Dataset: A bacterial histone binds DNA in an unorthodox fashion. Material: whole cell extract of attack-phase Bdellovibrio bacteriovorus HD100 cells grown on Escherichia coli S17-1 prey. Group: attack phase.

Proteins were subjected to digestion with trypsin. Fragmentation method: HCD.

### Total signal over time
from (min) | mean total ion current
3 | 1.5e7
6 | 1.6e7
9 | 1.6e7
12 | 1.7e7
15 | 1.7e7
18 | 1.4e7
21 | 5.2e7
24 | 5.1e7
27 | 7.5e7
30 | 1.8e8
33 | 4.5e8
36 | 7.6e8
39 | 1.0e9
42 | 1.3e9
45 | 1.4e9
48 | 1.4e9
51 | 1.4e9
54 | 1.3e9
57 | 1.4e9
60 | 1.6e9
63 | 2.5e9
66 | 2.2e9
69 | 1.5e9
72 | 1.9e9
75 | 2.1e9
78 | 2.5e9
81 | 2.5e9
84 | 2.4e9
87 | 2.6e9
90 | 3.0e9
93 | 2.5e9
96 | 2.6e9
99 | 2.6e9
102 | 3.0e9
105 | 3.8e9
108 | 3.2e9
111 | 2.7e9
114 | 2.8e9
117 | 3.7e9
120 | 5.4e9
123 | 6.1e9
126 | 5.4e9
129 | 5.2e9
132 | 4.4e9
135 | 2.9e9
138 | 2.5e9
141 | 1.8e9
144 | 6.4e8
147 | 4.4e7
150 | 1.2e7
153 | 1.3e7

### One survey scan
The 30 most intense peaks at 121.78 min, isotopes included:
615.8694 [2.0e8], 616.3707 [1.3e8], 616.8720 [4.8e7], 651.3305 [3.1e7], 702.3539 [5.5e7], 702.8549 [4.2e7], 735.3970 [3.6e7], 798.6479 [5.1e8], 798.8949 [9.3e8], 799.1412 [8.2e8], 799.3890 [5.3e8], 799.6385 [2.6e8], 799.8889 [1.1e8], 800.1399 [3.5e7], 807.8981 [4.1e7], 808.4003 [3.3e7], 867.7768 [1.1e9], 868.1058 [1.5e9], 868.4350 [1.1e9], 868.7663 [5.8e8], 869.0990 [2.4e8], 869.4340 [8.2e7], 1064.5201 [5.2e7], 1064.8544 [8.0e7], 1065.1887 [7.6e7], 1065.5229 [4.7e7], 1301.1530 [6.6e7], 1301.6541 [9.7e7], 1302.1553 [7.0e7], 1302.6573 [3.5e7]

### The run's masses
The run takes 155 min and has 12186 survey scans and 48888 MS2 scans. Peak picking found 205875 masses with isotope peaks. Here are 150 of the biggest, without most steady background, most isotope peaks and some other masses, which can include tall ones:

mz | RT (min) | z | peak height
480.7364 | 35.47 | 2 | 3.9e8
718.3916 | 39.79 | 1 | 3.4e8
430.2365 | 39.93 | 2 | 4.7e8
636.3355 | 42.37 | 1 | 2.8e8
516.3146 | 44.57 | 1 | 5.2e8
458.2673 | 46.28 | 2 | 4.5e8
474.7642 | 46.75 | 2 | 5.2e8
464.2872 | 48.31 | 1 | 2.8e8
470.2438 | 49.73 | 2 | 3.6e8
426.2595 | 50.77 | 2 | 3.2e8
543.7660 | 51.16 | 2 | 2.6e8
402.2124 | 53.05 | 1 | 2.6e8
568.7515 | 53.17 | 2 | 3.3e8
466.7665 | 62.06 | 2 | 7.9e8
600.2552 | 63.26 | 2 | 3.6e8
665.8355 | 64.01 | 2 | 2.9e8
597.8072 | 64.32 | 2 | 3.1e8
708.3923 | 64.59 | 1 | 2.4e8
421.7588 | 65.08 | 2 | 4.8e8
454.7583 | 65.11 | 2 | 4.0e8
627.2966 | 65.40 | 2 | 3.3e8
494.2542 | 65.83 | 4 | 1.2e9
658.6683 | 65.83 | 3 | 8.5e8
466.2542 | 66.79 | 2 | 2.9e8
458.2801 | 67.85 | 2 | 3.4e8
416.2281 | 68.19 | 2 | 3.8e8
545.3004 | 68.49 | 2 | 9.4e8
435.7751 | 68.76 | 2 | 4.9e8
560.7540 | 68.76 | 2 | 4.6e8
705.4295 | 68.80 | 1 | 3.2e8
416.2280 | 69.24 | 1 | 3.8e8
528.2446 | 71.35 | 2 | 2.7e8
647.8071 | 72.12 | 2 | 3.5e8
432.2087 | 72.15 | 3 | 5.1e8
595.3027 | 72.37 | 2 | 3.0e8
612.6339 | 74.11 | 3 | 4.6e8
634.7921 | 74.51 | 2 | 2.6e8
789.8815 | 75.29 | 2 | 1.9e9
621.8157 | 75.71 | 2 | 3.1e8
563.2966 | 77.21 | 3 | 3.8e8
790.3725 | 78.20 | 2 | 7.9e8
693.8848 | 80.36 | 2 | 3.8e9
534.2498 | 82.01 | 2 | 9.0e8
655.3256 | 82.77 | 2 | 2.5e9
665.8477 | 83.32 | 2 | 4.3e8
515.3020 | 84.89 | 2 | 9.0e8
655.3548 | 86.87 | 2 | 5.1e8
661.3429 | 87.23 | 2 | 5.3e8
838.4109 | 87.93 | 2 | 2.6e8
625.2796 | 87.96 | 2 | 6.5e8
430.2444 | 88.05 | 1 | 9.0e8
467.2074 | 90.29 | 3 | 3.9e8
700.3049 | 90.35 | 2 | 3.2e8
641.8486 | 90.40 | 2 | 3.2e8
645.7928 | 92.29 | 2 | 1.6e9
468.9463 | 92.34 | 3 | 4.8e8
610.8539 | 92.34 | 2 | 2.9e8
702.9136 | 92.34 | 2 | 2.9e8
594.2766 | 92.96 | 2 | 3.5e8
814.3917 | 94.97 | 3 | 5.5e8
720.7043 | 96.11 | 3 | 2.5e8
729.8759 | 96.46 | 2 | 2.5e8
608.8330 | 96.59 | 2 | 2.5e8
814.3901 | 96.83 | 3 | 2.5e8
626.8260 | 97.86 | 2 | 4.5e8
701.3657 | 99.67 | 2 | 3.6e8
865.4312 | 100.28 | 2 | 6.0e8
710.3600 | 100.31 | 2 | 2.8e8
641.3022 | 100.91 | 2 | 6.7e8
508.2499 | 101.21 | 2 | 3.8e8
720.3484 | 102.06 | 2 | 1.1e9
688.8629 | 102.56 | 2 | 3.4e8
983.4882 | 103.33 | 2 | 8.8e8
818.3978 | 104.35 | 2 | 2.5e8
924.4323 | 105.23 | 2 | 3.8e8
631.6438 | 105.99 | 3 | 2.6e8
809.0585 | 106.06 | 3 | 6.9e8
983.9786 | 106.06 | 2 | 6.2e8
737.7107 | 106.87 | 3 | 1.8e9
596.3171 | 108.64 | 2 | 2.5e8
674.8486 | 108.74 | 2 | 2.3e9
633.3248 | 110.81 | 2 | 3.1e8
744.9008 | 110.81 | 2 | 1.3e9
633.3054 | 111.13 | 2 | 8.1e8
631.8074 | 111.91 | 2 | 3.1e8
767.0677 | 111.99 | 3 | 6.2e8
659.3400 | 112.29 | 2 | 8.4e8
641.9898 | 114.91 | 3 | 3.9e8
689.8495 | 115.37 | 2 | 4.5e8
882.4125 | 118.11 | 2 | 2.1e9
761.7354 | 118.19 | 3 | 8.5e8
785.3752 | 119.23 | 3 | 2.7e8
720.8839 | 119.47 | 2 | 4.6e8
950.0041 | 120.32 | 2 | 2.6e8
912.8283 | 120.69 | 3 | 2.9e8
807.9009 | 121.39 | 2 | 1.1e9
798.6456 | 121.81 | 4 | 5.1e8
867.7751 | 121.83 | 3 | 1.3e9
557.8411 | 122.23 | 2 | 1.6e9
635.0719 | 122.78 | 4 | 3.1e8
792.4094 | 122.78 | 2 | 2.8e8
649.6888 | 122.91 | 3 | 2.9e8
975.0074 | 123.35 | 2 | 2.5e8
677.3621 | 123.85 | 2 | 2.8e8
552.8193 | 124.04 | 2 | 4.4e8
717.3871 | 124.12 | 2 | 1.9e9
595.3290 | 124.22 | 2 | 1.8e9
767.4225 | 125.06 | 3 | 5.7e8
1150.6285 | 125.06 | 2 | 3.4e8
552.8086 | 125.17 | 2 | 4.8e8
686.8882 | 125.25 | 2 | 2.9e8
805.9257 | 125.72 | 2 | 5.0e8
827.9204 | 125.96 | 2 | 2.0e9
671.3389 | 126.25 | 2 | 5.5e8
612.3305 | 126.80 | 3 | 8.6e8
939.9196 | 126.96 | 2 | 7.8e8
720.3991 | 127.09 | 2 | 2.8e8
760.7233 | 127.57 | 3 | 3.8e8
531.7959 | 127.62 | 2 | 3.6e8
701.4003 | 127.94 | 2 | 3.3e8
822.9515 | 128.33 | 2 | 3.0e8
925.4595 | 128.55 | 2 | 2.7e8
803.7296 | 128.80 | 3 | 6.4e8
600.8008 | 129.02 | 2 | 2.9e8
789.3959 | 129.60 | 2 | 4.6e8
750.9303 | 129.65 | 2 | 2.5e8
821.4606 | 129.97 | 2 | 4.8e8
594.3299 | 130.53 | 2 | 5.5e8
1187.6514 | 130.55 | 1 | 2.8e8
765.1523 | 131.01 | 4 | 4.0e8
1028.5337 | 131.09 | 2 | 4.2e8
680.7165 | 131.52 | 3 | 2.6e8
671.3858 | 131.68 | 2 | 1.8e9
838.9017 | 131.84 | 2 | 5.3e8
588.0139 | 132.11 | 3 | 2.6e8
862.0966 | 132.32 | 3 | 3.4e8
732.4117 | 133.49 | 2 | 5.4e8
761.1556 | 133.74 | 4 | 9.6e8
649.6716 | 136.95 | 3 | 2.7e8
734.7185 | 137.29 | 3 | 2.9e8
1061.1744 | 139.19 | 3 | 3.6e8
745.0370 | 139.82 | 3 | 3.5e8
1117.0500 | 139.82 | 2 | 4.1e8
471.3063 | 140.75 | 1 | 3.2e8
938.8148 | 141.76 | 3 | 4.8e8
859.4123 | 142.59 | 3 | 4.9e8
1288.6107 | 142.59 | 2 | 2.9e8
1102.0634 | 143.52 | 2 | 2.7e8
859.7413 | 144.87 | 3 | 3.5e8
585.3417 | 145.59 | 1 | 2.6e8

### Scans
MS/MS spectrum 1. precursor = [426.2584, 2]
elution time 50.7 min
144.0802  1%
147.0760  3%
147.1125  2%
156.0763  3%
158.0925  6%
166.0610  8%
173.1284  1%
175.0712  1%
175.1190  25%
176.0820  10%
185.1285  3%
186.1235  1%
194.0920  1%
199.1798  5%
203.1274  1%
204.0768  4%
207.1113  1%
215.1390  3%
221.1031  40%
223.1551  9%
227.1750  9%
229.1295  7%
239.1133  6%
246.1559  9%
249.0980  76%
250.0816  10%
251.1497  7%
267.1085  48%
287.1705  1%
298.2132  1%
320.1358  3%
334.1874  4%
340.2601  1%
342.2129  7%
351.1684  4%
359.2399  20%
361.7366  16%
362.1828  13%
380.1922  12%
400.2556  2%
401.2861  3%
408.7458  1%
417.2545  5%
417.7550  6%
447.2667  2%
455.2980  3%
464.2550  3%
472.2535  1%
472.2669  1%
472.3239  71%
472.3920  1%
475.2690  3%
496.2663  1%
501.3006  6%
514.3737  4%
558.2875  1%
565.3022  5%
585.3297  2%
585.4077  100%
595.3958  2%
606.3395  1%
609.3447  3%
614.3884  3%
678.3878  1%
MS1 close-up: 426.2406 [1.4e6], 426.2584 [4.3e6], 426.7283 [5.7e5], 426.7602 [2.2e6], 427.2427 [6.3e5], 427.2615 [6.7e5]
Top candidate: EHILLAR
Match confidence: 0.99
Identified fragments:
m/z 585.4077: y5
m/z 249.0980: b2-H2O
m/z 472.3239: y4
m/z 267.1085: b2
m/z 175.1190: y1
m/z 359.2399: y3
m/z 361.7366: y6(2+)
m/z 362.1828: b3-H2O
m/z 380.1922: b3
m/z 246.1559: y2
m/z 227.1750: internal IL
m/z 223.1551: internal HI-CO
m/z 251.1497: internal HI
m/z 229.1295: y2-NH3
m/z 342.2129: y3-NH3
m/z 158.0925: y1-NH3
m/z 239.1133: a2
m/z 199.1798: internal IL-CO
m/z 417.2545: precursor-H2O(2+)
m/z 475.2690: b4-H2O
m/z 455.2980: y4-NH3
m/z 185.1285: internal LA
m/z 298.2132: internal LLA
m/z 340.2601: internal ILL

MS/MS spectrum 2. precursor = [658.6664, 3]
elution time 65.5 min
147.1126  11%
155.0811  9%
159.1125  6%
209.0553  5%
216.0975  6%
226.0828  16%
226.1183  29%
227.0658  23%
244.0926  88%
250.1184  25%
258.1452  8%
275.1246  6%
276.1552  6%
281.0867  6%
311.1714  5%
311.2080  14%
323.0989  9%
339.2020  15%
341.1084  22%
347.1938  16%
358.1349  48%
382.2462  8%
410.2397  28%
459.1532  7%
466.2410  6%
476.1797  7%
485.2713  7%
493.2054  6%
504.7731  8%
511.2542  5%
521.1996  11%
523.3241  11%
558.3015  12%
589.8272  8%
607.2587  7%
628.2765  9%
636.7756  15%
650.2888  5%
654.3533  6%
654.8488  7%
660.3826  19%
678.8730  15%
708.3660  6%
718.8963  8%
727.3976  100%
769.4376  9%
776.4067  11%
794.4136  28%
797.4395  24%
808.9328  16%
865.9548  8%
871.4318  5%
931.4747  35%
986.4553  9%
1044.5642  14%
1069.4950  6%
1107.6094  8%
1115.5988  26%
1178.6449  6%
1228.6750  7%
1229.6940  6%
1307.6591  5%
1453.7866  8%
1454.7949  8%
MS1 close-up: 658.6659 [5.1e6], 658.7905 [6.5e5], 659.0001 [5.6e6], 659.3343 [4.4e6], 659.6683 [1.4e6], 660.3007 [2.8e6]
Top candidate: DQNYPGAIAIHHPNVAEK
Match confidence: 0.99
Identified fragments:
m/z 727.3976: y14(2+)
m/z 244.0926: b2
m/z 358.1349: b3
m/z 931.4747: y8
m/z 226.1183: internal PGA
m/z 794.4136: y7
m/z 410.2397: internal PGAIA
m/z 1115.5988: y10
m/z 227.0658: b2-NH3
m/z 341.1084: b3-NH3
m/z 226.0828: b2-H2O
m/z 808.9328: y15(2+)
m/z 347.1938: y3
m/z 678.8730: y13(2+)
m/z 339.2020: internal PGAI
m/z 1044.5642: y9
m/z 558.3015: y10(2+)
m/z 776.4067: y7-H2O
m/z 523.3241: internal PGAIAI
m/z 521.1996: b4
m/z 147.1126: y1
m/z 155.0811: internal PG
m/z 1454.7949: y14 iso1
m/z 865.9548: y16(2+)
m/z 258.1452: y2-H2O
m/z 1453.7866: y14
m/z 718.8963: y14-NH3(2+)
m/z 1228.6750: y11
m/z 493.2054: a4
m/z 275.1246: internal HH
m/z 276.1552: y2
m/z 466.2410: y8(2+)
m/z 216.0975: a2
m/z 511.2542: internal PNVAE
m/z 311.1714: internal PNV

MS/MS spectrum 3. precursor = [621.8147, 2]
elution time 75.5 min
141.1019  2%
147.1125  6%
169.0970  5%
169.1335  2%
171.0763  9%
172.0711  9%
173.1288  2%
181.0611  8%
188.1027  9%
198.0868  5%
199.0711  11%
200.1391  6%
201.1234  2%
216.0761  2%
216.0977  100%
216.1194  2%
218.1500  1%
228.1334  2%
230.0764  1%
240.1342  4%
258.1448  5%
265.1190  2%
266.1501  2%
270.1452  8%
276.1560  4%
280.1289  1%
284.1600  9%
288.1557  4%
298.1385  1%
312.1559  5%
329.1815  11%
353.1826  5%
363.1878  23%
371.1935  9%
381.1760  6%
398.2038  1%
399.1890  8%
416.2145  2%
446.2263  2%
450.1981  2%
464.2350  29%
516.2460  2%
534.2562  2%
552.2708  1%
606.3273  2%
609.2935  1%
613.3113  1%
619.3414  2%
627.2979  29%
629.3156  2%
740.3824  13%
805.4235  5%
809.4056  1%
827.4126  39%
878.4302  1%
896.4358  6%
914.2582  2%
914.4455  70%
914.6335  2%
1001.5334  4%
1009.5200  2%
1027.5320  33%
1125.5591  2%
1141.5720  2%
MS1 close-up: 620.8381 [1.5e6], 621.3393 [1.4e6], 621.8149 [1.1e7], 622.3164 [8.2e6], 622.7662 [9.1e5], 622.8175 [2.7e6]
Top candidate: TNLSSLYTSEK
Match confidence: 0.99
Identified fragments:
m/z 216.0977: b2
m/z 914.4455: y8
m/z 827.4126: y7
m/z 1027.5320: y9
m/z 627.2979: y5
m/z 464.2350: y4
m/z 363.1878: y3
m/z 740.3824: y6
m/z 199.0711: b2-NH3
m/z 329.1815: b3
m/z 188.1027: a2
m/z 270.1452: internal LSS-H2O
m/z 399.1890: b4-NH3
m/z 896.4358: y8-H2O
m/z 200.1391: internal NL-CO
m/z 147.1125: y1
m/z 258.1448: y2-H2O
m/z 198.0868: b2-H2O
m/z 312.1559: b3-NH3
m/z 288.1557: internal LSS
m/z 276.1560: y2
m/z 228.1334: internal NL
m/z 201.1234: internal LS
m/z 1141.5720: y10
m/z 1009.5200: y9-H2O
m/z 173.1288: internal LS-CO
m/z 416.2145: b4
m/z 446.2263: y4-H2O
m/z 265.1190: internal YT
m/z 809.4056: y7-H2O
m/z 609.2935: y5-H2O
m/z 398.2038: b4-H2O

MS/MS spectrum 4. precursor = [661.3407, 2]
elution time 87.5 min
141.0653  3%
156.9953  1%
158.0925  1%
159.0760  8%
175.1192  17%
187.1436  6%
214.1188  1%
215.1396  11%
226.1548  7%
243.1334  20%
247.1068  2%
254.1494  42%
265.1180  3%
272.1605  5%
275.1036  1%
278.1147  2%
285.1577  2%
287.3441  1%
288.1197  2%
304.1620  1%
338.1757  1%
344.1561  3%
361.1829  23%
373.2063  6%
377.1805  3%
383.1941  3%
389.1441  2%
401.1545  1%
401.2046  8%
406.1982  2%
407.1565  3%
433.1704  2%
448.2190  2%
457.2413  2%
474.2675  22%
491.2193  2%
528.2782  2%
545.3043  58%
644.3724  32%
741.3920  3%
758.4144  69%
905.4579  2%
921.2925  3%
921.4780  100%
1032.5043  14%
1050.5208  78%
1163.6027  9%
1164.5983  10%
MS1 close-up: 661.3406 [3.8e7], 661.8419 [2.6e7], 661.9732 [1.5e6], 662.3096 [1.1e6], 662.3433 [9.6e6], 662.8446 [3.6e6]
Top candidate: GTIEYNVALGER
Match confidence: 0.99
Identified fragments:
m/z 921.4780: y8
m/z 1050.5208: y9
m/z 758.4144: y7
m/z 545.3043: y5
m/z 254.1494: b3-H2O
m/z 644.3724: y6
m/z 361.1829: y3
m/z 474.2675: y4
m/z 243.1334: internal IE
m/z 175.1192: y1
m/z 1032.5043: y9-H2O
m/z 215.1396: internal TI
m/z 1164.5983: y10 iso1
m/z 1163.6027: y10
m/z 159.0760: b2
m/z 401.2046: b4
m/z 187.1436: internal TI-CO
m/z 373.2063: a4
m/z 272.1605: b3
m/z 383.1941: b4-H2O
m/z 141.0653: b2-H2O
m/z 741.3920: y7-NH3
m/z 407.1565: internal EYN
m/z 377.1805: internal YNV
m/z 344.1561: y3-NH3
m/z 528.2782: y5-NH3
m/z 457.2413: y4-NH3
m/z 389.1441: internal EYN-H2O
m/z 278.1147: internal YN
m/z 406.1982: internal IEY
m/z 285.1577: internal NVA
m/z 448.2190: internal YNVA
m/z 304.1620: y2
m/z 214.1188: internal NV
m/z 158.0925: y1-NH3

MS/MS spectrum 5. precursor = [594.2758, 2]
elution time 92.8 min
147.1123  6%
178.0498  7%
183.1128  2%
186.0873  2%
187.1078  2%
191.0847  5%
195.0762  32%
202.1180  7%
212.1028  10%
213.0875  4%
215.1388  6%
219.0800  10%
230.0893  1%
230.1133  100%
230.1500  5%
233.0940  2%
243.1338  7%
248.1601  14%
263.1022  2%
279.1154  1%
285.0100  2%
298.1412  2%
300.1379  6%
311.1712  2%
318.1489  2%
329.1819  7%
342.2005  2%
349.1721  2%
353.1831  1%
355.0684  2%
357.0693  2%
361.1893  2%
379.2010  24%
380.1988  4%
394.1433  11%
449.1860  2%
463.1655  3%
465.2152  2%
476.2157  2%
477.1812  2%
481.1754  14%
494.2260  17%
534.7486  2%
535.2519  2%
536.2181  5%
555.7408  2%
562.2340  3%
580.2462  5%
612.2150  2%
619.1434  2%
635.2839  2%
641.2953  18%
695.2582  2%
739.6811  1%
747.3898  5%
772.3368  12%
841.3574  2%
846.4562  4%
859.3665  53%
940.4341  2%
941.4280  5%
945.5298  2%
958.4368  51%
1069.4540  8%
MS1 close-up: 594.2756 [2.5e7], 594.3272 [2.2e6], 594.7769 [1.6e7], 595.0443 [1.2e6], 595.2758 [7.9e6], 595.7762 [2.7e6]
Top candidate: TQVSMFDMTK
Match confidence: 0.99
Identified fragments:
m/z 230.1133: b2
m/z 859.3665: y7
m/z 958.4368: y8
m/z 379.2010: y3
m/z 641.2953: y5
m/z 494.2260: y4
m/z 248.1601: y2
m/z 481.1754: internal SMFD
m/z 772.3368: y6
m/z 394.1433: internal MFD
m/z 212.1028: b2-H2O
m/z 219.0800: internal SM
m/z 202.1180: a2
m/z 329.1819: b3
m/z 147.1123: y1
m/z 300.1379: internal VSM-H2O
m/z 191.0847: internal SM-CO
m/z 230.1500: y2-H2O
m/z 213.0875: b2-NH3
m/z 535.2519: y9-H2O(2+) iso1
m/z 263.1022: internal FD
m/z 841.3574: y7-H2O
m/z 187.1078: internal VS
m/z 311.1712: b3-H2O
m/z 534.7486: y9-H2O(2+)
m/z 940.4341: y8-H2O
m/z 465.2152: internal VSMF
m/z 476.2157: y4-H2O
m/z 318.1489: internal VSM
m/z 361.1893: y3-H2O
m/z 233.0940: internal MT
m/z 279.1154: internal MF
Further peaks fit a co-eluting peptide: IEVVGEVISDK, 2+, precursor 594.33. Ions: b2 243.1338, b3 342.2005, y3 349.1721, y7 747.3898, y8 846.4562, y9 945.5298

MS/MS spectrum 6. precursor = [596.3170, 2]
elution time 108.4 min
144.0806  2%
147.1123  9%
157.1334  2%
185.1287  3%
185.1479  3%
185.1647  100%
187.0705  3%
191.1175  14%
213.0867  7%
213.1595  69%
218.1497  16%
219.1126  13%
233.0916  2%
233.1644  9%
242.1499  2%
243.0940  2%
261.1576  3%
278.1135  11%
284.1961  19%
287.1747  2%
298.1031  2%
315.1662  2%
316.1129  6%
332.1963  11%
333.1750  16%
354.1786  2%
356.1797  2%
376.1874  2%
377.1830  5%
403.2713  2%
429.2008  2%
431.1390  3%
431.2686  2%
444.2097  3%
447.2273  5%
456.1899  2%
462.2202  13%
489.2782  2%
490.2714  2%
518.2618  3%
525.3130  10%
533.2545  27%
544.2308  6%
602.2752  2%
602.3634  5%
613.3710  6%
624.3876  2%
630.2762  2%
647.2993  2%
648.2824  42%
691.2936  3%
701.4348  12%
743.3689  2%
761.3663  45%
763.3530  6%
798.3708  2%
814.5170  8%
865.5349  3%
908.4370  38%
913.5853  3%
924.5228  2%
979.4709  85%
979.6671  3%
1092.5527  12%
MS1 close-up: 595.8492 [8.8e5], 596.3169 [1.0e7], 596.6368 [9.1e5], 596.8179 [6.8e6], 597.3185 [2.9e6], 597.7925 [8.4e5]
Top candidate: VLAFLDAEDAK
Match confidence: 0.99
Identified fragments:
m/z 185.1647: a2
m/z 979.4709: y9
m/z 213.1595: b2
m/z 761.3663: y7
m/z 648.2824: y6
m/z 908.4370: y8
m/z 533.2545: y5
m/z 284.1961: b3
m/z 333.1750: y3
m/z 218.1497: y2
m/z 191.1175: internal AF-CO
m/z 219.1126: internal AF
m/z 462.2202: y4
m/z 1092.5527: y10
m/z 332.1963: internal LAF
m/z 233.1644: internal FL-CO
m/z 147.1123: y1
m/z 316.1129: internal DAE
m/z 431.1390: internal DAED
m/z 187.0705: internal DA
m/z 261.1576: internal FL
m/z 185.1287: internal LA
m/z 444.2097: y4-H2O
m/z 315.1662: y3-H2O
m/z 157.1334: internal LA-CO
m/z 298.1031: internal DAE-H2O
m/z 376.1874: internal FLD
m/z 403.2713: a4
m/z 630.2762: y6-H2O
m/z 431.2686: b4
m/z 429.2008: internal LDAE
Further peaks fit a co-eluting peptide: YNVIVLSVAGR, 2+, precursor 595.85. Ions: b2 278.1135, b3 377.1830, y5 489.2782, y6 602.3634, y8 814.5170, y9 913.5853

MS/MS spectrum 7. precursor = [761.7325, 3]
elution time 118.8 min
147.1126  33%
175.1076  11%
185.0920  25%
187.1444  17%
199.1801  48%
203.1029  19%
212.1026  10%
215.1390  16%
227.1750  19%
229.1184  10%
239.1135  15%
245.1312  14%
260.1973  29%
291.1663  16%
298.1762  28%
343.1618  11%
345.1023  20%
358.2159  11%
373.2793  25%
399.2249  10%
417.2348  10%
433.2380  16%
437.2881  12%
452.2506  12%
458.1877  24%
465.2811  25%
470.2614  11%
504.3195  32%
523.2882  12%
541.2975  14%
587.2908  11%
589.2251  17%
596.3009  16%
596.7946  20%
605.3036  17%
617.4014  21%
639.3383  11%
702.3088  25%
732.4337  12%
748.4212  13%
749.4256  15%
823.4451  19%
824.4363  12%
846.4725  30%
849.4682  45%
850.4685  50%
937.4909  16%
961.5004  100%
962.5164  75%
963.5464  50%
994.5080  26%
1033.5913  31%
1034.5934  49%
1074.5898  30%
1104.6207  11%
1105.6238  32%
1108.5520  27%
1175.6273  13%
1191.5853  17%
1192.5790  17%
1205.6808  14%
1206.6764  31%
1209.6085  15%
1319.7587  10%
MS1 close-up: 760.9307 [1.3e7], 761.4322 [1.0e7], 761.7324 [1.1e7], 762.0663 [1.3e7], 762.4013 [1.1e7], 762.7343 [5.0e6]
Top candidate: IITHPNFNGNTLDNDIMLIK
Match confidence: 0.99
Identified fragments:
m/z 961.5004: y8
m/z 199.1801: a2
m/z 147.1126: y1
m/z 504.3195: y4
m/z 1074.5898: y9
m/z 846.4725: y7
m/z 260.1973: y2
m/z 1108.5520: b10
m/z 994.5080: b9
m/z 465.2811: b4
m/z 373.2793: y3
m/z 458.1877: internal LDND
m/z 617.4014: y5
m/z 345.1023: internal DND
m/z 596.7946: b11-NH3(2+)
m/z 823.4451: b7
m/z 227.1750: b2
m/z 1192.5790: b11-NH3
m/z 605.3036: b11(2+)
m/z 187.1444: y3(2+)
m/z 1191.5853: b11-H2O
m/z 215.1390: internal IT
m/z 937.4909: b8
m/z 596.3009: b11-H2O(2+)
m/z 1209.6085: b11
m/z 239.1135: internal TH
m/z 245.1312: internal IM
m/z 1175.6273: y10
m/z 732.4337: y6
m/z 437.2881: a4
m/z 343.1618: internal LDN
m/z 358.2159: internal IML
m/z 229.1184: internal LD
m/z 212.1026: internal PN

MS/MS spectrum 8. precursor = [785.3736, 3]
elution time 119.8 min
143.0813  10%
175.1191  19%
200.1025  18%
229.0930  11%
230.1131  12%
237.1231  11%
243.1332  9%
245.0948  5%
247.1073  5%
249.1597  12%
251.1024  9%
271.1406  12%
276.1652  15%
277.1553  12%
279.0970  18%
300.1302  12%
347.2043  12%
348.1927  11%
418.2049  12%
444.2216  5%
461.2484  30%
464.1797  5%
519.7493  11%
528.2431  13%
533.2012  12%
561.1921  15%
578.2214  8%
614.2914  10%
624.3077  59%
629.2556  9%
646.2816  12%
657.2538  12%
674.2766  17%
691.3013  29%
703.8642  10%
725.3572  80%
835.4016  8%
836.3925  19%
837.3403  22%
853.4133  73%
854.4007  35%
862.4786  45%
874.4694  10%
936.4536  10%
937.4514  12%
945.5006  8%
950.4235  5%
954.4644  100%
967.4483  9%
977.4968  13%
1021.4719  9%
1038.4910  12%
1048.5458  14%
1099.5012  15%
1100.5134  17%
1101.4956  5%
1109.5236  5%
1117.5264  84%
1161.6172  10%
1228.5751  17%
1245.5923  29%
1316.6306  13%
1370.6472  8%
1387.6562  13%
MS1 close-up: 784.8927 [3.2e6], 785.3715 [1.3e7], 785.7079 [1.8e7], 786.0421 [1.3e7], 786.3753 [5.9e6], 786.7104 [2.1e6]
Top candidate: YDANNIYLAAQYTQTYNATR
Match confidence: 0.99
Identified fragments:
m/z 954.4644: y8
m/z 1117.5264: y9
m/z 725.3572: y6
m/z 853.4133: y7
m/z 624.3077: y5
m/z 461.2484: y4
m/z 691.3013: b6
m/z 1245.5923: y10
m/z 837.3403: b7-NH3
m/z 175.1191: y1
m/z 836.3925: y7-NH3
m/z 200.1025: internal AQ
m/z 279.0970: b2
m/z 1100.5134: y9-NH3
m/z 1228.5751: y10-NH3
m/z 674.2766: b6-NH3
m/z 561.1921: b5-NH3
m/z 276.1652: y2
m/z 1099.5012: y9-H2O
m/z 1316.6306: y11
m/z 1387.6562: y12
m/z 347.2043: y3
m/z 300.1302: internal ANN
m/z 249.1597: internal IY-CO
m/z 277.1553: internal IY
m/z 271.1406: internal AAQ
m/z 1038.4910: b9
m/z 418.2049: y7-H2O(2+)
m/z 230.1131: internal TQ
m/z 937.4514: y8-NH3
m/z 229.0930: internal NN
m/z 348.1927: internal YLA
m/z 936.4536: y8-H2O
m/z 614.2914: y10-H2O(2+)
m/z 143.0813: internal AA
m/z 251.1024: a2
m/z 967.4483: b8
m/z 1021.4719: b9-NH3
m/z 578.2214: b5
m/z 1370.6472: y12-NH3
m/z 835.4016: y7-H2O
m/z 950.4235: b8-NH3
m/z 444.2216: y4-NH3
m/z 464.1797: b4
m/z 1109.5236: b10

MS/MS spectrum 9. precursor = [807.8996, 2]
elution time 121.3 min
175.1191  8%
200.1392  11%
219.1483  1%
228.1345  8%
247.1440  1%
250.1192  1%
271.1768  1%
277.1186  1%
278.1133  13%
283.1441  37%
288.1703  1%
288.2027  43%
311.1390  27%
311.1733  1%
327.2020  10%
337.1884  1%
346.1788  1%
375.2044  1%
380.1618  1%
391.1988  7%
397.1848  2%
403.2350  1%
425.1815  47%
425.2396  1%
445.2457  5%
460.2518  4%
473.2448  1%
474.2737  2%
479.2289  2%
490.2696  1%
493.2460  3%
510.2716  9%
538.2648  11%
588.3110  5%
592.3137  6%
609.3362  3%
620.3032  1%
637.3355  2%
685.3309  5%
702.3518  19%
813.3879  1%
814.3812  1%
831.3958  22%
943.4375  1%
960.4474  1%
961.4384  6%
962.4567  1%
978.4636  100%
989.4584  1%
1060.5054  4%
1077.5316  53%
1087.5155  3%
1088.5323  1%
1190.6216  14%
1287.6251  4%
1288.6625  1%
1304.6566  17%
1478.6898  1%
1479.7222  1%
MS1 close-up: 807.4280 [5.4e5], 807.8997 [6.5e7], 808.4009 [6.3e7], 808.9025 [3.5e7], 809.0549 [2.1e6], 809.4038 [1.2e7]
Top candidate: FYNLVFENQGDLR
Match confidence: 0.99
Identified fragments:
m/z 978.4636: y8
m/z 1077.5316: y9
m/z 425.1815: b3
m/z 288.2027: y2
m/z 283.1441: a2
m/z 311.1390: b2
m/z 831.3958: y7
m/z 702.3518: y6
m/z 1304.6566: y11
m/z 1190.6216: y10
m/z 278.1133: internal YN
m/z 538.2648: b4
m/z 200.1392: internal NL-CO
m/z 327.2020: internal NLV
m/z 510.2716: a4
m/z 228.1345: internal NL
m/z 175.1191: y1
m/z 391.1988: internal YNL
m/z 961.4384: y8-NH3
m/z 588.3110: y5
m/z 685.3309: y6-NH3
m/z 1060.5054: y9-NH3
m/z 1287.6251: y11-NH3
m/z 460.2518: y4
m/z 609.3362: a5
m/z 637.3355: b5
m/z 474.2737: internal NLVF
m/z 397.1848: a3
m/z 490.2696: internal YNLV
m/z 813.3879: y7-H2O
m/z 247.1440: internal VF
m/z 960.4474: y8-H2O
m/z 277.1186: internal FE
m/z 219.1483: internal VF-CO
m/z 250.1192: internal YN-CO
m/z 620.3032: b5-NH3
m/z 271.1768: y2-NH3

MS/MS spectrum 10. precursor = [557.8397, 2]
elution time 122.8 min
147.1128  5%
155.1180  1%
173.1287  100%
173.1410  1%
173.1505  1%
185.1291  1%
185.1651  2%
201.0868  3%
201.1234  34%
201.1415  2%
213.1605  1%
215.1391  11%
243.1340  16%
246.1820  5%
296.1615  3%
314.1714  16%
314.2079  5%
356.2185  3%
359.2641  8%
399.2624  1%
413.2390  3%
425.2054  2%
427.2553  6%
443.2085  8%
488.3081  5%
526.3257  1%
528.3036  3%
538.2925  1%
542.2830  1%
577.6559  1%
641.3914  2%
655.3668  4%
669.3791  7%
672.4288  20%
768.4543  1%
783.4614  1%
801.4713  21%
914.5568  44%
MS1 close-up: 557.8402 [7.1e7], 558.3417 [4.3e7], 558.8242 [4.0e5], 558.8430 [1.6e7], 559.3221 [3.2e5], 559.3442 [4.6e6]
Top candidate: TVLEIAELVK
Match confidence: 0.99
Identified fragments:
m/z 173.1287: a2
m/z 914.5568: y8
m/z 201.1234: b2
m/z 801.4713: y7
m/z 672.4288: y6
m/z 314.1714: internal EIA
m/z 243.1340: internal LE
m/z 215.1391: internal LE-CO
m/z 359.2641: y3
m/z 427.2553: internal LEIA
m/z 147.1128: y1
m/z 488.3081: y4
m/z 246.1820: y2
m/z 314.2079: b3
m/z 201.0868: internal AE
m/z 356.2185: internal LEI
m/z 413.2390: internal AELV
m/z 296.1615: internal EIA-H2O
m/z 185.1651: internal VL-CO
m/z 783.4614: y7-H2O
m/z 213.1605: internal VL
m/z 185.1291: internal IA

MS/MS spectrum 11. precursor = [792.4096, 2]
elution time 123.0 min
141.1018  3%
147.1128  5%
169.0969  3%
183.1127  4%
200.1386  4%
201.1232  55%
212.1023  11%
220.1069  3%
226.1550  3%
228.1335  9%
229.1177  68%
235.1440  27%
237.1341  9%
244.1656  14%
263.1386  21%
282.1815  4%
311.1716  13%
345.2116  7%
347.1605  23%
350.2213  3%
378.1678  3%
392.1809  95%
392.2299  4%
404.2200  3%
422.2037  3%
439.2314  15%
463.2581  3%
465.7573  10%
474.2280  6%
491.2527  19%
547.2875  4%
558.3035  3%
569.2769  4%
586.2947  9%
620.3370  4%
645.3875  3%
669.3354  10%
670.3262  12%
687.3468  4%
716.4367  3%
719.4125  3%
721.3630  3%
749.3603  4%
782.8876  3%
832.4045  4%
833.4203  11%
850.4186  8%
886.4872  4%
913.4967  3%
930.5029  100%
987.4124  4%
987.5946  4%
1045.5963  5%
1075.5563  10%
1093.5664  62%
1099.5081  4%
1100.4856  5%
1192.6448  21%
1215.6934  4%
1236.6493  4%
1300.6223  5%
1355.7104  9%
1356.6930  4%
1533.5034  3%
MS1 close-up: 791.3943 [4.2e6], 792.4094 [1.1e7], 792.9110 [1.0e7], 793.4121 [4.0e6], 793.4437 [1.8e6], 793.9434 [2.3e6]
Top candidate: DIYVYPNVQFTPK
Match confidence: 0.99
Identified fragments:
m/z 930.5029: y8
m/z 392.1809: b3
m/z 229.1177: b2
m/z 1093.5664: y9
m/z 201.1232: a2
m/z 235.1440: internal YV-CO
m/z 263.1386: internal YV
m/z 1192.6448: y10
m/z 491.2527: b4
m/z 439.2314: internal PNVQ
m/z 244.1656: y2
m/z 311.1716: internal PNV
m/z 212.1023: internal PN
m/z 465.7573: y8(2+)
m/z 1075.5563: y9-H2O
m/z 669.3354: y11-H2O(2+)
m/z 586.2947: internal PNVQF
m/z 1355.7104: y11
m/z 228.1335: internal VQ
m/z 345.2116: y3
m/z 147.1128: y1
m/z 200.1386: internal VQ-CO
m/z 620.3370: y5
m/z 547.2875: y9(2+)
m/z 687.3468: internal PNVQFT
m/z 719.4125: y6
m/z 463.2581: a4
m/z 226.1550: y2-H2O

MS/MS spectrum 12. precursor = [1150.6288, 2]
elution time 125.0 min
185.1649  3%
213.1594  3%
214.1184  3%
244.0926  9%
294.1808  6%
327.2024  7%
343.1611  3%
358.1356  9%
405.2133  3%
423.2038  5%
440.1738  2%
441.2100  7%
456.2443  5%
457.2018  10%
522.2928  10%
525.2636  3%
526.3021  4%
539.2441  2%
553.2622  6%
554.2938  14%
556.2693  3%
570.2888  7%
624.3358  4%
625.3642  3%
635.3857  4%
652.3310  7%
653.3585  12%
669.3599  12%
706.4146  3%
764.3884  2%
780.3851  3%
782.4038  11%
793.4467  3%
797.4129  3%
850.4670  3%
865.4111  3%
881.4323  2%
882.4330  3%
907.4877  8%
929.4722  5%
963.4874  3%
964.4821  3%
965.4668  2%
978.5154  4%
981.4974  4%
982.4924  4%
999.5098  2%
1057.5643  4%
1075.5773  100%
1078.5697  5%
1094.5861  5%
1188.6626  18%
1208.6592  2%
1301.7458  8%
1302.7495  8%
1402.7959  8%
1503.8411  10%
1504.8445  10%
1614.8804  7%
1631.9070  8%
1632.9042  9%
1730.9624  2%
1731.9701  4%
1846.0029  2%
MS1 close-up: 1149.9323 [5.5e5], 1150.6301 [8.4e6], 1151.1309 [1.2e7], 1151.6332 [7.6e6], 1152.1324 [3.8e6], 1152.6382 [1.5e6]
Top candidate: LVNENVQTTLIPAGGSAIVEFK
Match confidence: 0.99
Identified fragments:
m/z 1075.5773: y11
m/z 1188.6626: y12
m/z 669.3599: b6
m/z 522.2928: y4
m/z 1504.8445: y15 iso1
m/z 1503.8411: y15
m/z 457.2018: internal VNEN
m/z 244.0926: internal NE
m/z 1632.9042: y16 iso1
m/z 358.1356: internal NEN
m/z 1402.7959: y14
m/z 1302.7495: y13 iso1
m/z 907.4877: y9
m/z 1631.9070: y16
m/z 1301.7458: y13
m/z 652.3310: b6-NH3
m/z 570.2888: b5
m/z 441.2100: internal PAGGSA
m/z 1614.8804: y16-NH3
m/z 327.2024: b3
m/z 294.1808: y2
m/z 553.2622: b5-NH3
m/z 1094.5861: b10-H2O
m/z 456.2443: b4
m/z 1057.5643: y11-H2O
m/z 978.5154: y10
m/z 982.4924: b9-NH3
m/z 981.4974: b9-H2O
m/z 1731.9701: y17 iso1
m/z 780.3851: b7-NH3
m/z 850.4670: y8
m/z 213.1594: b2
m/z 405.2133: y3-H2O
m/z 706.4146: y6
m/z 793.4467: y7
m/z 797.4129: b7
m/z 185.1649: a2
m/z 343.1611: internal VNE
m/z 214.1184: internal VN
m/z 1208.6592: b11-NH3
m/z 999.5098: b9
m/z 881.4323: b8-NH3
m/z 1730.9624: y17

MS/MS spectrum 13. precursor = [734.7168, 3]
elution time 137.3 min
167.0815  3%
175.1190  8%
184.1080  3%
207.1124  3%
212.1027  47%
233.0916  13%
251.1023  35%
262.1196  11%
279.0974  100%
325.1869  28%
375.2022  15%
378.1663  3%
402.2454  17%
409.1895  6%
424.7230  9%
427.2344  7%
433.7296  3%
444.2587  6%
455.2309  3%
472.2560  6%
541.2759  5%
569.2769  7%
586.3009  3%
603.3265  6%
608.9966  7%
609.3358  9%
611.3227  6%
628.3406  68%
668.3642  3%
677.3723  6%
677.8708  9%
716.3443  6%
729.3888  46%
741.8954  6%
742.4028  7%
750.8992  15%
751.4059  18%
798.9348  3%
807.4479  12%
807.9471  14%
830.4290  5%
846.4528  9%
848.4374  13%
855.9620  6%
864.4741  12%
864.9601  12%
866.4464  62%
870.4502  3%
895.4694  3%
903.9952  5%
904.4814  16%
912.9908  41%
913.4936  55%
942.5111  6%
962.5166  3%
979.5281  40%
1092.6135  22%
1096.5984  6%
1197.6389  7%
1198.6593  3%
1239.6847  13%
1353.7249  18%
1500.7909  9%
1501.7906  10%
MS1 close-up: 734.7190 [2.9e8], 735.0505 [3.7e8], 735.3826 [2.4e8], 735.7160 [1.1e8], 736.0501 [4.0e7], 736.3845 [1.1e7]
Top candidate: YDVPNLFNFLLHTPEGGLR
Match confidence: 0.99
Identified fragments:
m/z 279.0974: b2
m/z 628.3406: y6
m/z 866.4464: y8
m/z 913.4936: y16(2+) iso1
m/z 212.1027: internal PN
m/z 729.3888: y7
m/z 912.9908: y16(2+)
m/z 979.5281: y9
m/z 251.1023: a2
m/z 325.1869: internal PNL
m/z 1092.6135: y10
m/z 751.4059: y13(2+) iso1
m/z 1353.7249: y12
m/z 402.2454: y4
m/z 904.4814: y16-NH3(2+)
m/z 750.8992: y13(2+)
m/z 375.2022: internal NLF
m/z 807.9471: y14(2+) iso1
m/z 1239.6847: y11
m/z 848.4374: y8-H2O
m/z 807.4479: y14(2+)
m/z 262.1196: internal FN
m/z 1501.7906: y13 iso1
m/z 609.3358: y16(3+) iso1
m/z 677.8708: y12(2+) iso1
m/z 1500.7909: y13
m/z 424.7230: y8-H2O(2+)
m/z 175.1190: y1
m/z 742.4028: y13-H2O(2+) iso1
m/z 608.9966: y16(3+)
m/z 409.1895: internal FNF
m/z 472.2560: internal PNLF
m/z 741.8954: y13-H2O(2+)
m/z 677.3723: y12(2+)
m/z 798.9348: y14-NH3(2+)
m/z 962.5166: y17(2+)
m/z 433.7296: y8(2+)
m/z 586.3009: internal PNLFN
m/z 378.1663: b3
m/z 184.1080: internal PN-CO
m/z 668.3642: y12-H2O(2+)

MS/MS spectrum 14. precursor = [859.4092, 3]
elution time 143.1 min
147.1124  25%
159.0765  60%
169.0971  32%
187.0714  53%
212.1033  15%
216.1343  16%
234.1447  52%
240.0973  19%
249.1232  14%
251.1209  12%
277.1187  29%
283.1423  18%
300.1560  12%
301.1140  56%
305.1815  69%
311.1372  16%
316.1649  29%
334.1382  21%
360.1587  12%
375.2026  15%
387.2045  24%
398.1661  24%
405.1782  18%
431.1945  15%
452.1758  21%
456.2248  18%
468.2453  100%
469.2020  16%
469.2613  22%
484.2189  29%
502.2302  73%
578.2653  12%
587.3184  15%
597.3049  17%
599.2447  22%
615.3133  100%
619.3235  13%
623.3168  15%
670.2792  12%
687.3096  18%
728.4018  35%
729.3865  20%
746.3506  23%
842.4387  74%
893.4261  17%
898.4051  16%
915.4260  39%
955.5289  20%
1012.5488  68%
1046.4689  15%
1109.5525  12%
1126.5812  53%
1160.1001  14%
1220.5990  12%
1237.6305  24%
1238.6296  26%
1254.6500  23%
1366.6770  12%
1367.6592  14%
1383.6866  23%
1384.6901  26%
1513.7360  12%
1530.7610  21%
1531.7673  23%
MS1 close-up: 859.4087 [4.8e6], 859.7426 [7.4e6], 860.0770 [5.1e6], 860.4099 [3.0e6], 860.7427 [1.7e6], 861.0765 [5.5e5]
Top candidate: DANPAFADLMFEQNGLNLFYASK
Match confidence: 0.99
Identified fragments:
m/z 615.3133: y5
m/z 468.2453: y4
m/z 842.4387: y7
m/z 502.2302: internal PAFAD
m/z 305.1815: y3
m/z 1012.5488: y9
m/z 159.0765: a2
m/z 301.1140: b3
m/z 187.0714: b2
m/z 1126.5812: y10
m/z 234.1447: y2
m/z 915.4260: b9
m/z 728.4018: y6
m/z 169.0971: internal PA
m/z 316.1649: internal PAF
m/z 277.1187: internal FE
m/z 1238.6296: y11-NH3 iso1
m/z 1384.6901: y12 iso1
m/z 147.1124: y1
m/z 1237.6305: y11-NH3
m/z 387.2045: internal PAFA
m/z 398.1661: b4
m/z 1531.7673: y13 iso1
m/z 1383.6866: y12
m/z 1254.6500: y11
m/z 599.2447: b6-NH3
m/z 469.2613: y8-H2O(2+)
m/z 334.1382: internal FAD
m/z 1530.7610: y13
m/z 452.1758: b5-NH3
m/z 955.5289: y8
m/z 405.1782: internal FEQ
m/z 687.3096: b7
m/z 283.1423: internal ANP
m/z 597.3049: y5-H2O
m/z 216.1343: y2-H2O
m/z 469.2020: b5
m/z 898.4051: b9-NH3
m/z 311.1372: internal FY
m/z 212.1033: internal NP
m/z 375.2026: internal NLF
m/z 431.1945: internal ADLM
m/z 1046.4689: b10
m/z 249.1232: internal FE-CO
m/z 300.1560: internal ADL
m/z 360.1587: internal DLM
m/z 670.2792: b7-NH3
m/z 1109.5525: y10-NH3
m/z 1366.6770: y12-NH3
m/z 1513.7360: y13-NH3

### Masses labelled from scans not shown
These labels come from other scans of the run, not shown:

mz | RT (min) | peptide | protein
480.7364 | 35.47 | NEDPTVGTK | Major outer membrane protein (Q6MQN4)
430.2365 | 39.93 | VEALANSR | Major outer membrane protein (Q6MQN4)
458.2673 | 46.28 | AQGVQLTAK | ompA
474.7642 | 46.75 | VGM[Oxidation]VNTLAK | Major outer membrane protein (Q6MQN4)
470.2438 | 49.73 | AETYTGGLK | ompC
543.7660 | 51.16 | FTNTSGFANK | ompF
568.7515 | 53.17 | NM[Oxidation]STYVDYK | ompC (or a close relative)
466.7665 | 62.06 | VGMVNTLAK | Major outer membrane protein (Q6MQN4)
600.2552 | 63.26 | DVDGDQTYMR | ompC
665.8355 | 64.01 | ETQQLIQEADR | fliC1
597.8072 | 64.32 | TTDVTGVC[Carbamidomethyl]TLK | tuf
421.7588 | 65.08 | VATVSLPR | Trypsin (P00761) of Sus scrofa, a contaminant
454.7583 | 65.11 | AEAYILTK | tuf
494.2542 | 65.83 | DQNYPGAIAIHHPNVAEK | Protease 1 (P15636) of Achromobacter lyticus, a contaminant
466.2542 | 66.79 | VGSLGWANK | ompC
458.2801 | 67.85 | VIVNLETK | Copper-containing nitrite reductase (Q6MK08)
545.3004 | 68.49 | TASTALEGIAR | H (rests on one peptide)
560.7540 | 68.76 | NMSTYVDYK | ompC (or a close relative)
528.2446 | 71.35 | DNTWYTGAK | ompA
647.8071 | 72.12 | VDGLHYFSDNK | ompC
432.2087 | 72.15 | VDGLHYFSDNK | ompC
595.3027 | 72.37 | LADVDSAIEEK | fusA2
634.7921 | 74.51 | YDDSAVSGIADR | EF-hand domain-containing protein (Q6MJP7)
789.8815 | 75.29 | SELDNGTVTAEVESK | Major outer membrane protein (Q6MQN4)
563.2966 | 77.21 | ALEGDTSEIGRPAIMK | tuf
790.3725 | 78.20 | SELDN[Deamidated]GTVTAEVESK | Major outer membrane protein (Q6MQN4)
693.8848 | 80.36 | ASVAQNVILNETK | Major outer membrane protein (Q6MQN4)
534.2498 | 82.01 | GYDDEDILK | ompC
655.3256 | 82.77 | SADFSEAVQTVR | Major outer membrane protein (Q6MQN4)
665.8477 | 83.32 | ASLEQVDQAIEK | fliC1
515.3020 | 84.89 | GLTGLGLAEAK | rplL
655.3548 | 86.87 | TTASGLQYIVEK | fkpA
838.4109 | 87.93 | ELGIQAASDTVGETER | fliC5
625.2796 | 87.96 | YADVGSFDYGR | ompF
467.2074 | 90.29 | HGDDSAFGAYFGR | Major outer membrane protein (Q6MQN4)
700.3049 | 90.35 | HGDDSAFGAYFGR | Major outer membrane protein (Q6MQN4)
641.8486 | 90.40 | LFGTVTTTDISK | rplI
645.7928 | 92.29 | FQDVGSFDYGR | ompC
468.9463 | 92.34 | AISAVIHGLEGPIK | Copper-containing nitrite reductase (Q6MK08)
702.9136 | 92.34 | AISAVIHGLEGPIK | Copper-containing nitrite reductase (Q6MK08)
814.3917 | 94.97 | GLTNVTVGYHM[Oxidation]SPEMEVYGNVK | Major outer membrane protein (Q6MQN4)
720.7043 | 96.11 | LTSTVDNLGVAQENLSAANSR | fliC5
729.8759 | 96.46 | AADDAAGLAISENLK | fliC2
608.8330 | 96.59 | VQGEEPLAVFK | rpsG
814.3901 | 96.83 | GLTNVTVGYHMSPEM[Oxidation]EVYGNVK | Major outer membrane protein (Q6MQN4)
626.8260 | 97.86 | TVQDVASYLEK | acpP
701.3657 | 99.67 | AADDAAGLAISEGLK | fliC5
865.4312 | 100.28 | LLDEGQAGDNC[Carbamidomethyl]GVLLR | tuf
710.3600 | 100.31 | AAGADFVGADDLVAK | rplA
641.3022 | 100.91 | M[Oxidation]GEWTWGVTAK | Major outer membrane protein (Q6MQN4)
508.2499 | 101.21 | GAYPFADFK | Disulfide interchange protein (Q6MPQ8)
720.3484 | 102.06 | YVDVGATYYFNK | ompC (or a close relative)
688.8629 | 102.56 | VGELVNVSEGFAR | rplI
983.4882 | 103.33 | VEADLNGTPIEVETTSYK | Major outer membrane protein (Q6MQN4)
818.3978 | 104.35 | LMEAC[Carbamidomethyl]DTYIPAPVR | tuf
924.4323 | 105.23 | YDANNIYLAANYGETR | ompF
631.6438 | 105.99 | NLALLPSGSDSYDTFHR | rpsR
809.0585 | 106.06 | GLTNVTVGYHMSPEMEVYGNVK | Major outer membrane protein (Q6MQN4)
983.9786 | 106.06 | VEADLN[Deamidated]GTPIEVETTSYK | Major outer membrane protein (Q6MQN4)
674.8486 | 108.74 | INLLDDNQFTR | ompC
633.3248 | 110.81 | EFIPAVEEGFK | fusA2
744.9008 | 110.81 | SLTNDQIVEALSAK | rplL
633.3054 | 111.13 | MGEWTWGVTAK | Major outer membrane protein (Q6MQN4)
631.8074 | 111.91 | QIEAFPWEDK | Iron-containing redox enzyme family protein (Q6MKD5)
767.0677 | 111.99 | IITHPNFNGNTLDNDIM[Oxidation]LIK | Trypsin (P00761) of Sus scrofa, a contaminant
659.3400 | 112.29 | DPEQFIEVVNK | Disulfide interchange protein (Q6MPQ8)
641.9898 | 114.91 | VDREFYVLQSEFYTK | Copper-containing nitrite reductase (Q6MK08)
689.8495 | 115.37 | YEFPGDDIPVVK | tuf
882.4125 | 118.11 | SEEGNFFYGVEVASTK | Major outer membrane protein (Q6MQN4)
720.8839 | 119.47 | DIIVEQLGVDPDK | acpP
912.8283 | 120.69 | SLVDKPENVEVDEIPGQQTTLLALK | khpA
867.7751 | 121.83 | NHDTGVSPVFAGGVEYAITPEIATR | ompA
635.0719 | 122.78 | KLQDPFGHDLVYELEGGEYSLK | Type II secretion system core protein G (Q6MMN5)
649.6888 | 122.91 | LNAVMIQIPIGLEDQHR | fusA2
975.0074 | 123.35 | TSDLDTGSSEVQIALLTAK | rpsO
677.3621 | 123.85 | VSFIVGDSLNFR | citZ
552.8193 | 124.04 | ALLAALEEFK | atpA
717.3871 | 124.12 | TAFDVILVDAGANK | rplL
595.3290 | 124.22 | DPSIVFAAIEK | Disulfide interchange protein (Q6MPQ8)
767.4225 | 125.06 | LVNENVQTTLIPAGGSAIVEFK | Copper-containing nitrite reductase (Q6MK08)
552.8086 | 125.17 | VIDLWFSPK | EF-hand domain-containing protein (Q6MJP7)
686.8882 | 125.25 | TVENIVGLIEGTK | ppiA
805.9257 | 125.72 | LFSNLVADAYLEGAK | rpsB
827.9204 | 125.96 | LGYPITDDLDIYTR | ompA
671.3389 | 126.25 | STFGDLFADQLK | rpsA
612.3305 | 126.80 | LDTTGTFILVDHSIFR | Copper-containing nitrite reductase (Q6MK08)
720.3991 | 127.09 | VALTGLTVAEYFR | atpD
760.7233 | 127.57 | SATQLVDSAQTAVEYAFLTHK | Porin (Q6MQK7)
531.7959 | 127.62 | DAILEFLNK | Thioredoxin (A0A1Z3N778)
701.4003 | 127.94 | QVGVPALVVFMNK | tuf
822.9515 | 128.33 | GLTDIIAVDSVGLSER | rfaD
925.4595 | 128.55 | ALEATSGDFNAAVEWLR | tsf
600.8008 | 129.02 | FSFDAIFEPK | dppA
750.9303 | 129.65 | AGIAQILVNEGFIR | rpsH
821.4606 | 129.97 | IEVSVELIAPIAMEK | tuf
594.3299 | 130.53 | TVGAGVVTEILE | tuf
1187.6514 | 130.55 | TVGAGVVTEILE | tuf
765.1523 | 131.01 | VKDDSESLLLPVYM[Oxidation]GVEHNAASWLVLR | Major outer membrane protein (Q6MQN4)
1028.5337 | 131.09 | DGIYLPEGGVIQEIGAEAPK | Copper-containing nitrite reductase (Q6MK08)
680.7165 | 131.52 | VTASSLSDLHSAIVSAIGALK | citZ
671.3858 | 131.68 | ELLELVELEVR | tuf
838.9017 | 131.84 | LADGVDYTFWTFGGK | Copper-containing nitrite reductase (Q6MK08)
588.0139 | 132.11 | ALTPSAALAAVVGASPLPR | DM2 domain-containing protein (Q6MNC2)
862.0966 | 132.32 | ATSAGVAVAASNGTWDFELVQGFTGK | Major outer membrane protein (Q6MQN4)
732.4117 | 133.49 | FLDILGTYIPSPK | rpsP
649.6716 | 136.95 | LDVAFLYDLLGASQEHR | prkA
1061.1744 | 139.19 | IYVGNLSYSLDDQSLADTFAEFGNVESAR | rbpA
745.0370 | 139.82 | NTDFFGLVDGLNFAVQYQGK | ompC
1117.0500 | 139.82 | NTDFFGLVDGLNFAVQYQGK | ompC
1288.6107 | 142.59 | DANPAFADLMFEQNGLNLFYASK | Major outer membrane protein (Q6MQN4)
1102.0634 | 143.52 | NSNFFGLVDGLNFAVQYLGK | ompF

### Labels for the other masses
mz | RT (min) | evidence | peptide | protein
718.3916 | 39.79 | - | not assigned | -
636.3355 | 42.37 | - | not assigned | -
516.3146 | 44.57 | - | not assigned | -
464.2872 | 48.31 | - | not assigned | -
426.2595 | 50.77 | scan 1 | EHILLAR | tuf
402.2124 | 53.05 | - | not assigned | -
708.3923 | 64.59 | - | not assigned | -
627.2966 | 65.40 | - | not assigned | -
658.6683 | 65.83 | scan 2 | DQNYPGAIAIHHPNVAEK | Protease 1 (P15636) of Achromobacter lyticus, a contaminant
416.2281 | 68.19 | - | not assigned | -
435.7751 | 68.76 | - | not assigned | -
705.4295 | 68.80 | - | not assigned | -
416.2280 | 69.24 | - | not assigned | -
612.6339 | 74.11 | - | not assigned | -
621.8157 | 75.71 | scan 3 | TNLSSLYTSEK | pilA
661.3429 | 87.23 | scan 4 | GTIEYNVALGER | pal
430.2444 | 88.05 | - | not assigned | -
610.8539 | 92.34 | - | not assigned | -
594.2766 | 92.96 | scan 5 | TQVSMFDMTK | DM2 domain-containing protein (Q6MNC2)
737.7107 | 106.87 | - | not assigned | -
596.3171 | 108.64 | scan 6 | VLAFLDAEDAK | rpsA
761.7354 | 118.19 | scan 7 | IITHPNFNGNTLDNDIMLIK | Trypsin (P00761) of Sus scrofa, a contaminant
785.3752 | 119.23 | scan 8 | YDANNIYLAAQYTQTYNATR | ompC
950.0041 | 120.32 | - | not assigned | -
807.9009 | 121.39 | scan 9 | FYNLVFENQGDLR | Disulfide interchange protein (Q6MPQ8)
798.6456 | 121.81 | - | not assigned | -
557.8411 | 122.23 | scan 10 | TVLEIAELVK | rplL
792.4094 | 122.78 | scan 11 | DIYVYPNVQFTPK | Uncharacterized protein (Q6MLK3)
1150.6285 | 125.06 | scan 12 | LVNENVQTTLIPAGGSAIVEFK | Copper-containing nitrite reductase (Q6MK08)
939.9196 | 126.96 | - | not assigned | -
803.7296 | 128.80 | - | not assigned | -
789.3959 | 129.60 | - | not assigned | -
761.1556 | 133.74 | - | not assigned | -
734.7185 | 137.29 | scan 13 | YDVPNLFNFLLHTPEGGLR | Uncharacterized protein (Q6MQ41)
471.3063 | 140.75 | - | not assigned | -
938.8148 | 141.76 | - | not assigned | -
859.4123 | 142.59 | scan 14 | DANPAFADLMFEQNGLNLFYASK | Major outer membrane protein (Q6MQN4)
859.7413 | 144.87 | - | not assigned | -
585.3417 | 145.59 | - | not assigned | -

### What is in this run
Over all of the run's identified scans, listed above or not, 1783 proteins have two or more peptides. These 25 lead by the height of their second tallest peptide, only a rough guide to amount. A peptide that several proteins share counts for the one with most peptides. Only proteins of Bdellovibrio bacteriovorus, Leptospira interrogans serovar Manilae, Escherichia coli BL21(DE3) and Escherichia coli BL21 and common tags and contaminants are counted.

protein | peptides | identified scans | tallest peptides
Major outer membrane protein (Bd0427, Q6MQN4) | 64 | 351 | 3.8e9 2.5e9 2.1e9
Outer membrane porin C (ompC, P06996, Escherichia coli) | 51 | 205 | 2.3e9 1.6e9 1.1e9
Large ribosomal subunit protein bL12 (rplL, Q6MJ06) | 20 | 57 | 1.9e9 1.6e9 1.3e9
Outer membrane protein A (ompA, P0A911, Escherichia coli) | 22 | 49 | 2.0e9 1.3e9 4.5e8
Disulfide interchange protein (Bd0789, Q6MPQ8) | 28 | 88 | 1.8e9 1.1e9 8.4e8
Elongation factor Tu (tuf, Q6MJ00) | 46 | 246 | 1.8e9 9.4e8 6.0e8
Copper-containing nitrite reductase (Bd2608, Q6MK08) | 43 | 129 | 8.6e8 5.7e8 5.3e8
Trypsin (P00761, Sus scrofa), a common contaminant | 12 | 40 | 8.5e8 4.8e8 1.6e8
Acyl carrier protein (acpP, Q6MLJ8) | 6 | 16 | 4.6e8 4.5e8 9.3e6
Outer membrane porin F (ompF, P02931, Escherichia coli) | 33 | 110 | 6.5e8 3.8e8 2.7e8
Large ribosomal subunit protein bL9 (rplI, Q6MRP1) | 11 | 23 | 3.4e8 3.2e8 8.6e7
Elongation factor G 2 (fusA2, Q6MP77) | 46 | 138 | 3.1e8 3.0e8 2.9e8
Flagellin (fliC1, Q5W1M9) | 29 | 91 | 4.3e8 2.9e8 2.1e8
Flagellin (fliC5, Q6H8R3) | 25 | 83 | 3.6e8 2.6e8 2.5e8
DM2 domain-containing protein (Bd1337, Q6MNC2) | 13 | 69 | 3.5e8 2.6e8 1.0e7
EF-hand domain-containing protein (Bd2723, Q6MJP7) | 24 | 59 | 4.8e8 2.6e8 1.5e8
Citrate synthase (citZ, Q6MQB4) | 18 | 46 | 2.8e8 2.6e8 1.4e8
Small ribosomal subunit protein bS1 (rpsA, Q6MP05) | 37 | 90 | 5.5e8 2.5e8 2.0e8
Putative RNA-binding protein (rbpA, Q6MN64) | 12 | 53 | 3.6e8 2.4e8 8.8e7
Small ribosomal subunit protein uS2 (rpsB, Q6MGY6) | 23 | 48 | 5.0e8 2.4e8 1.6e8
Transcription factor CBF/NF-Y/archaeal histone domain-containing protein (Bd0055, Q6MRM1) | 6 | 28 | 2.3e8 2.3e8 2.2e8
Small ribosomal subunit protein uS9 (rpsI, Q6MQH4) | 9 | 21 | 2.3e8 2.3e8 1.6e8
Peptidyl-prolyl cis-trans isomerase (fkpA, Q6MK44) | 20 | 62 | 5.1e8 2.2e8 1.4e8
Peptidoglycan-associated lipoprotein (pal, Q6MQ51) | 11 | 61 | 5.3e8 2.2e8 1.8e8
ATP synthase subunit alpha (atpA, Q6MGM5) | 27 | 57 | 4.4e8 2.2e8 2.0e8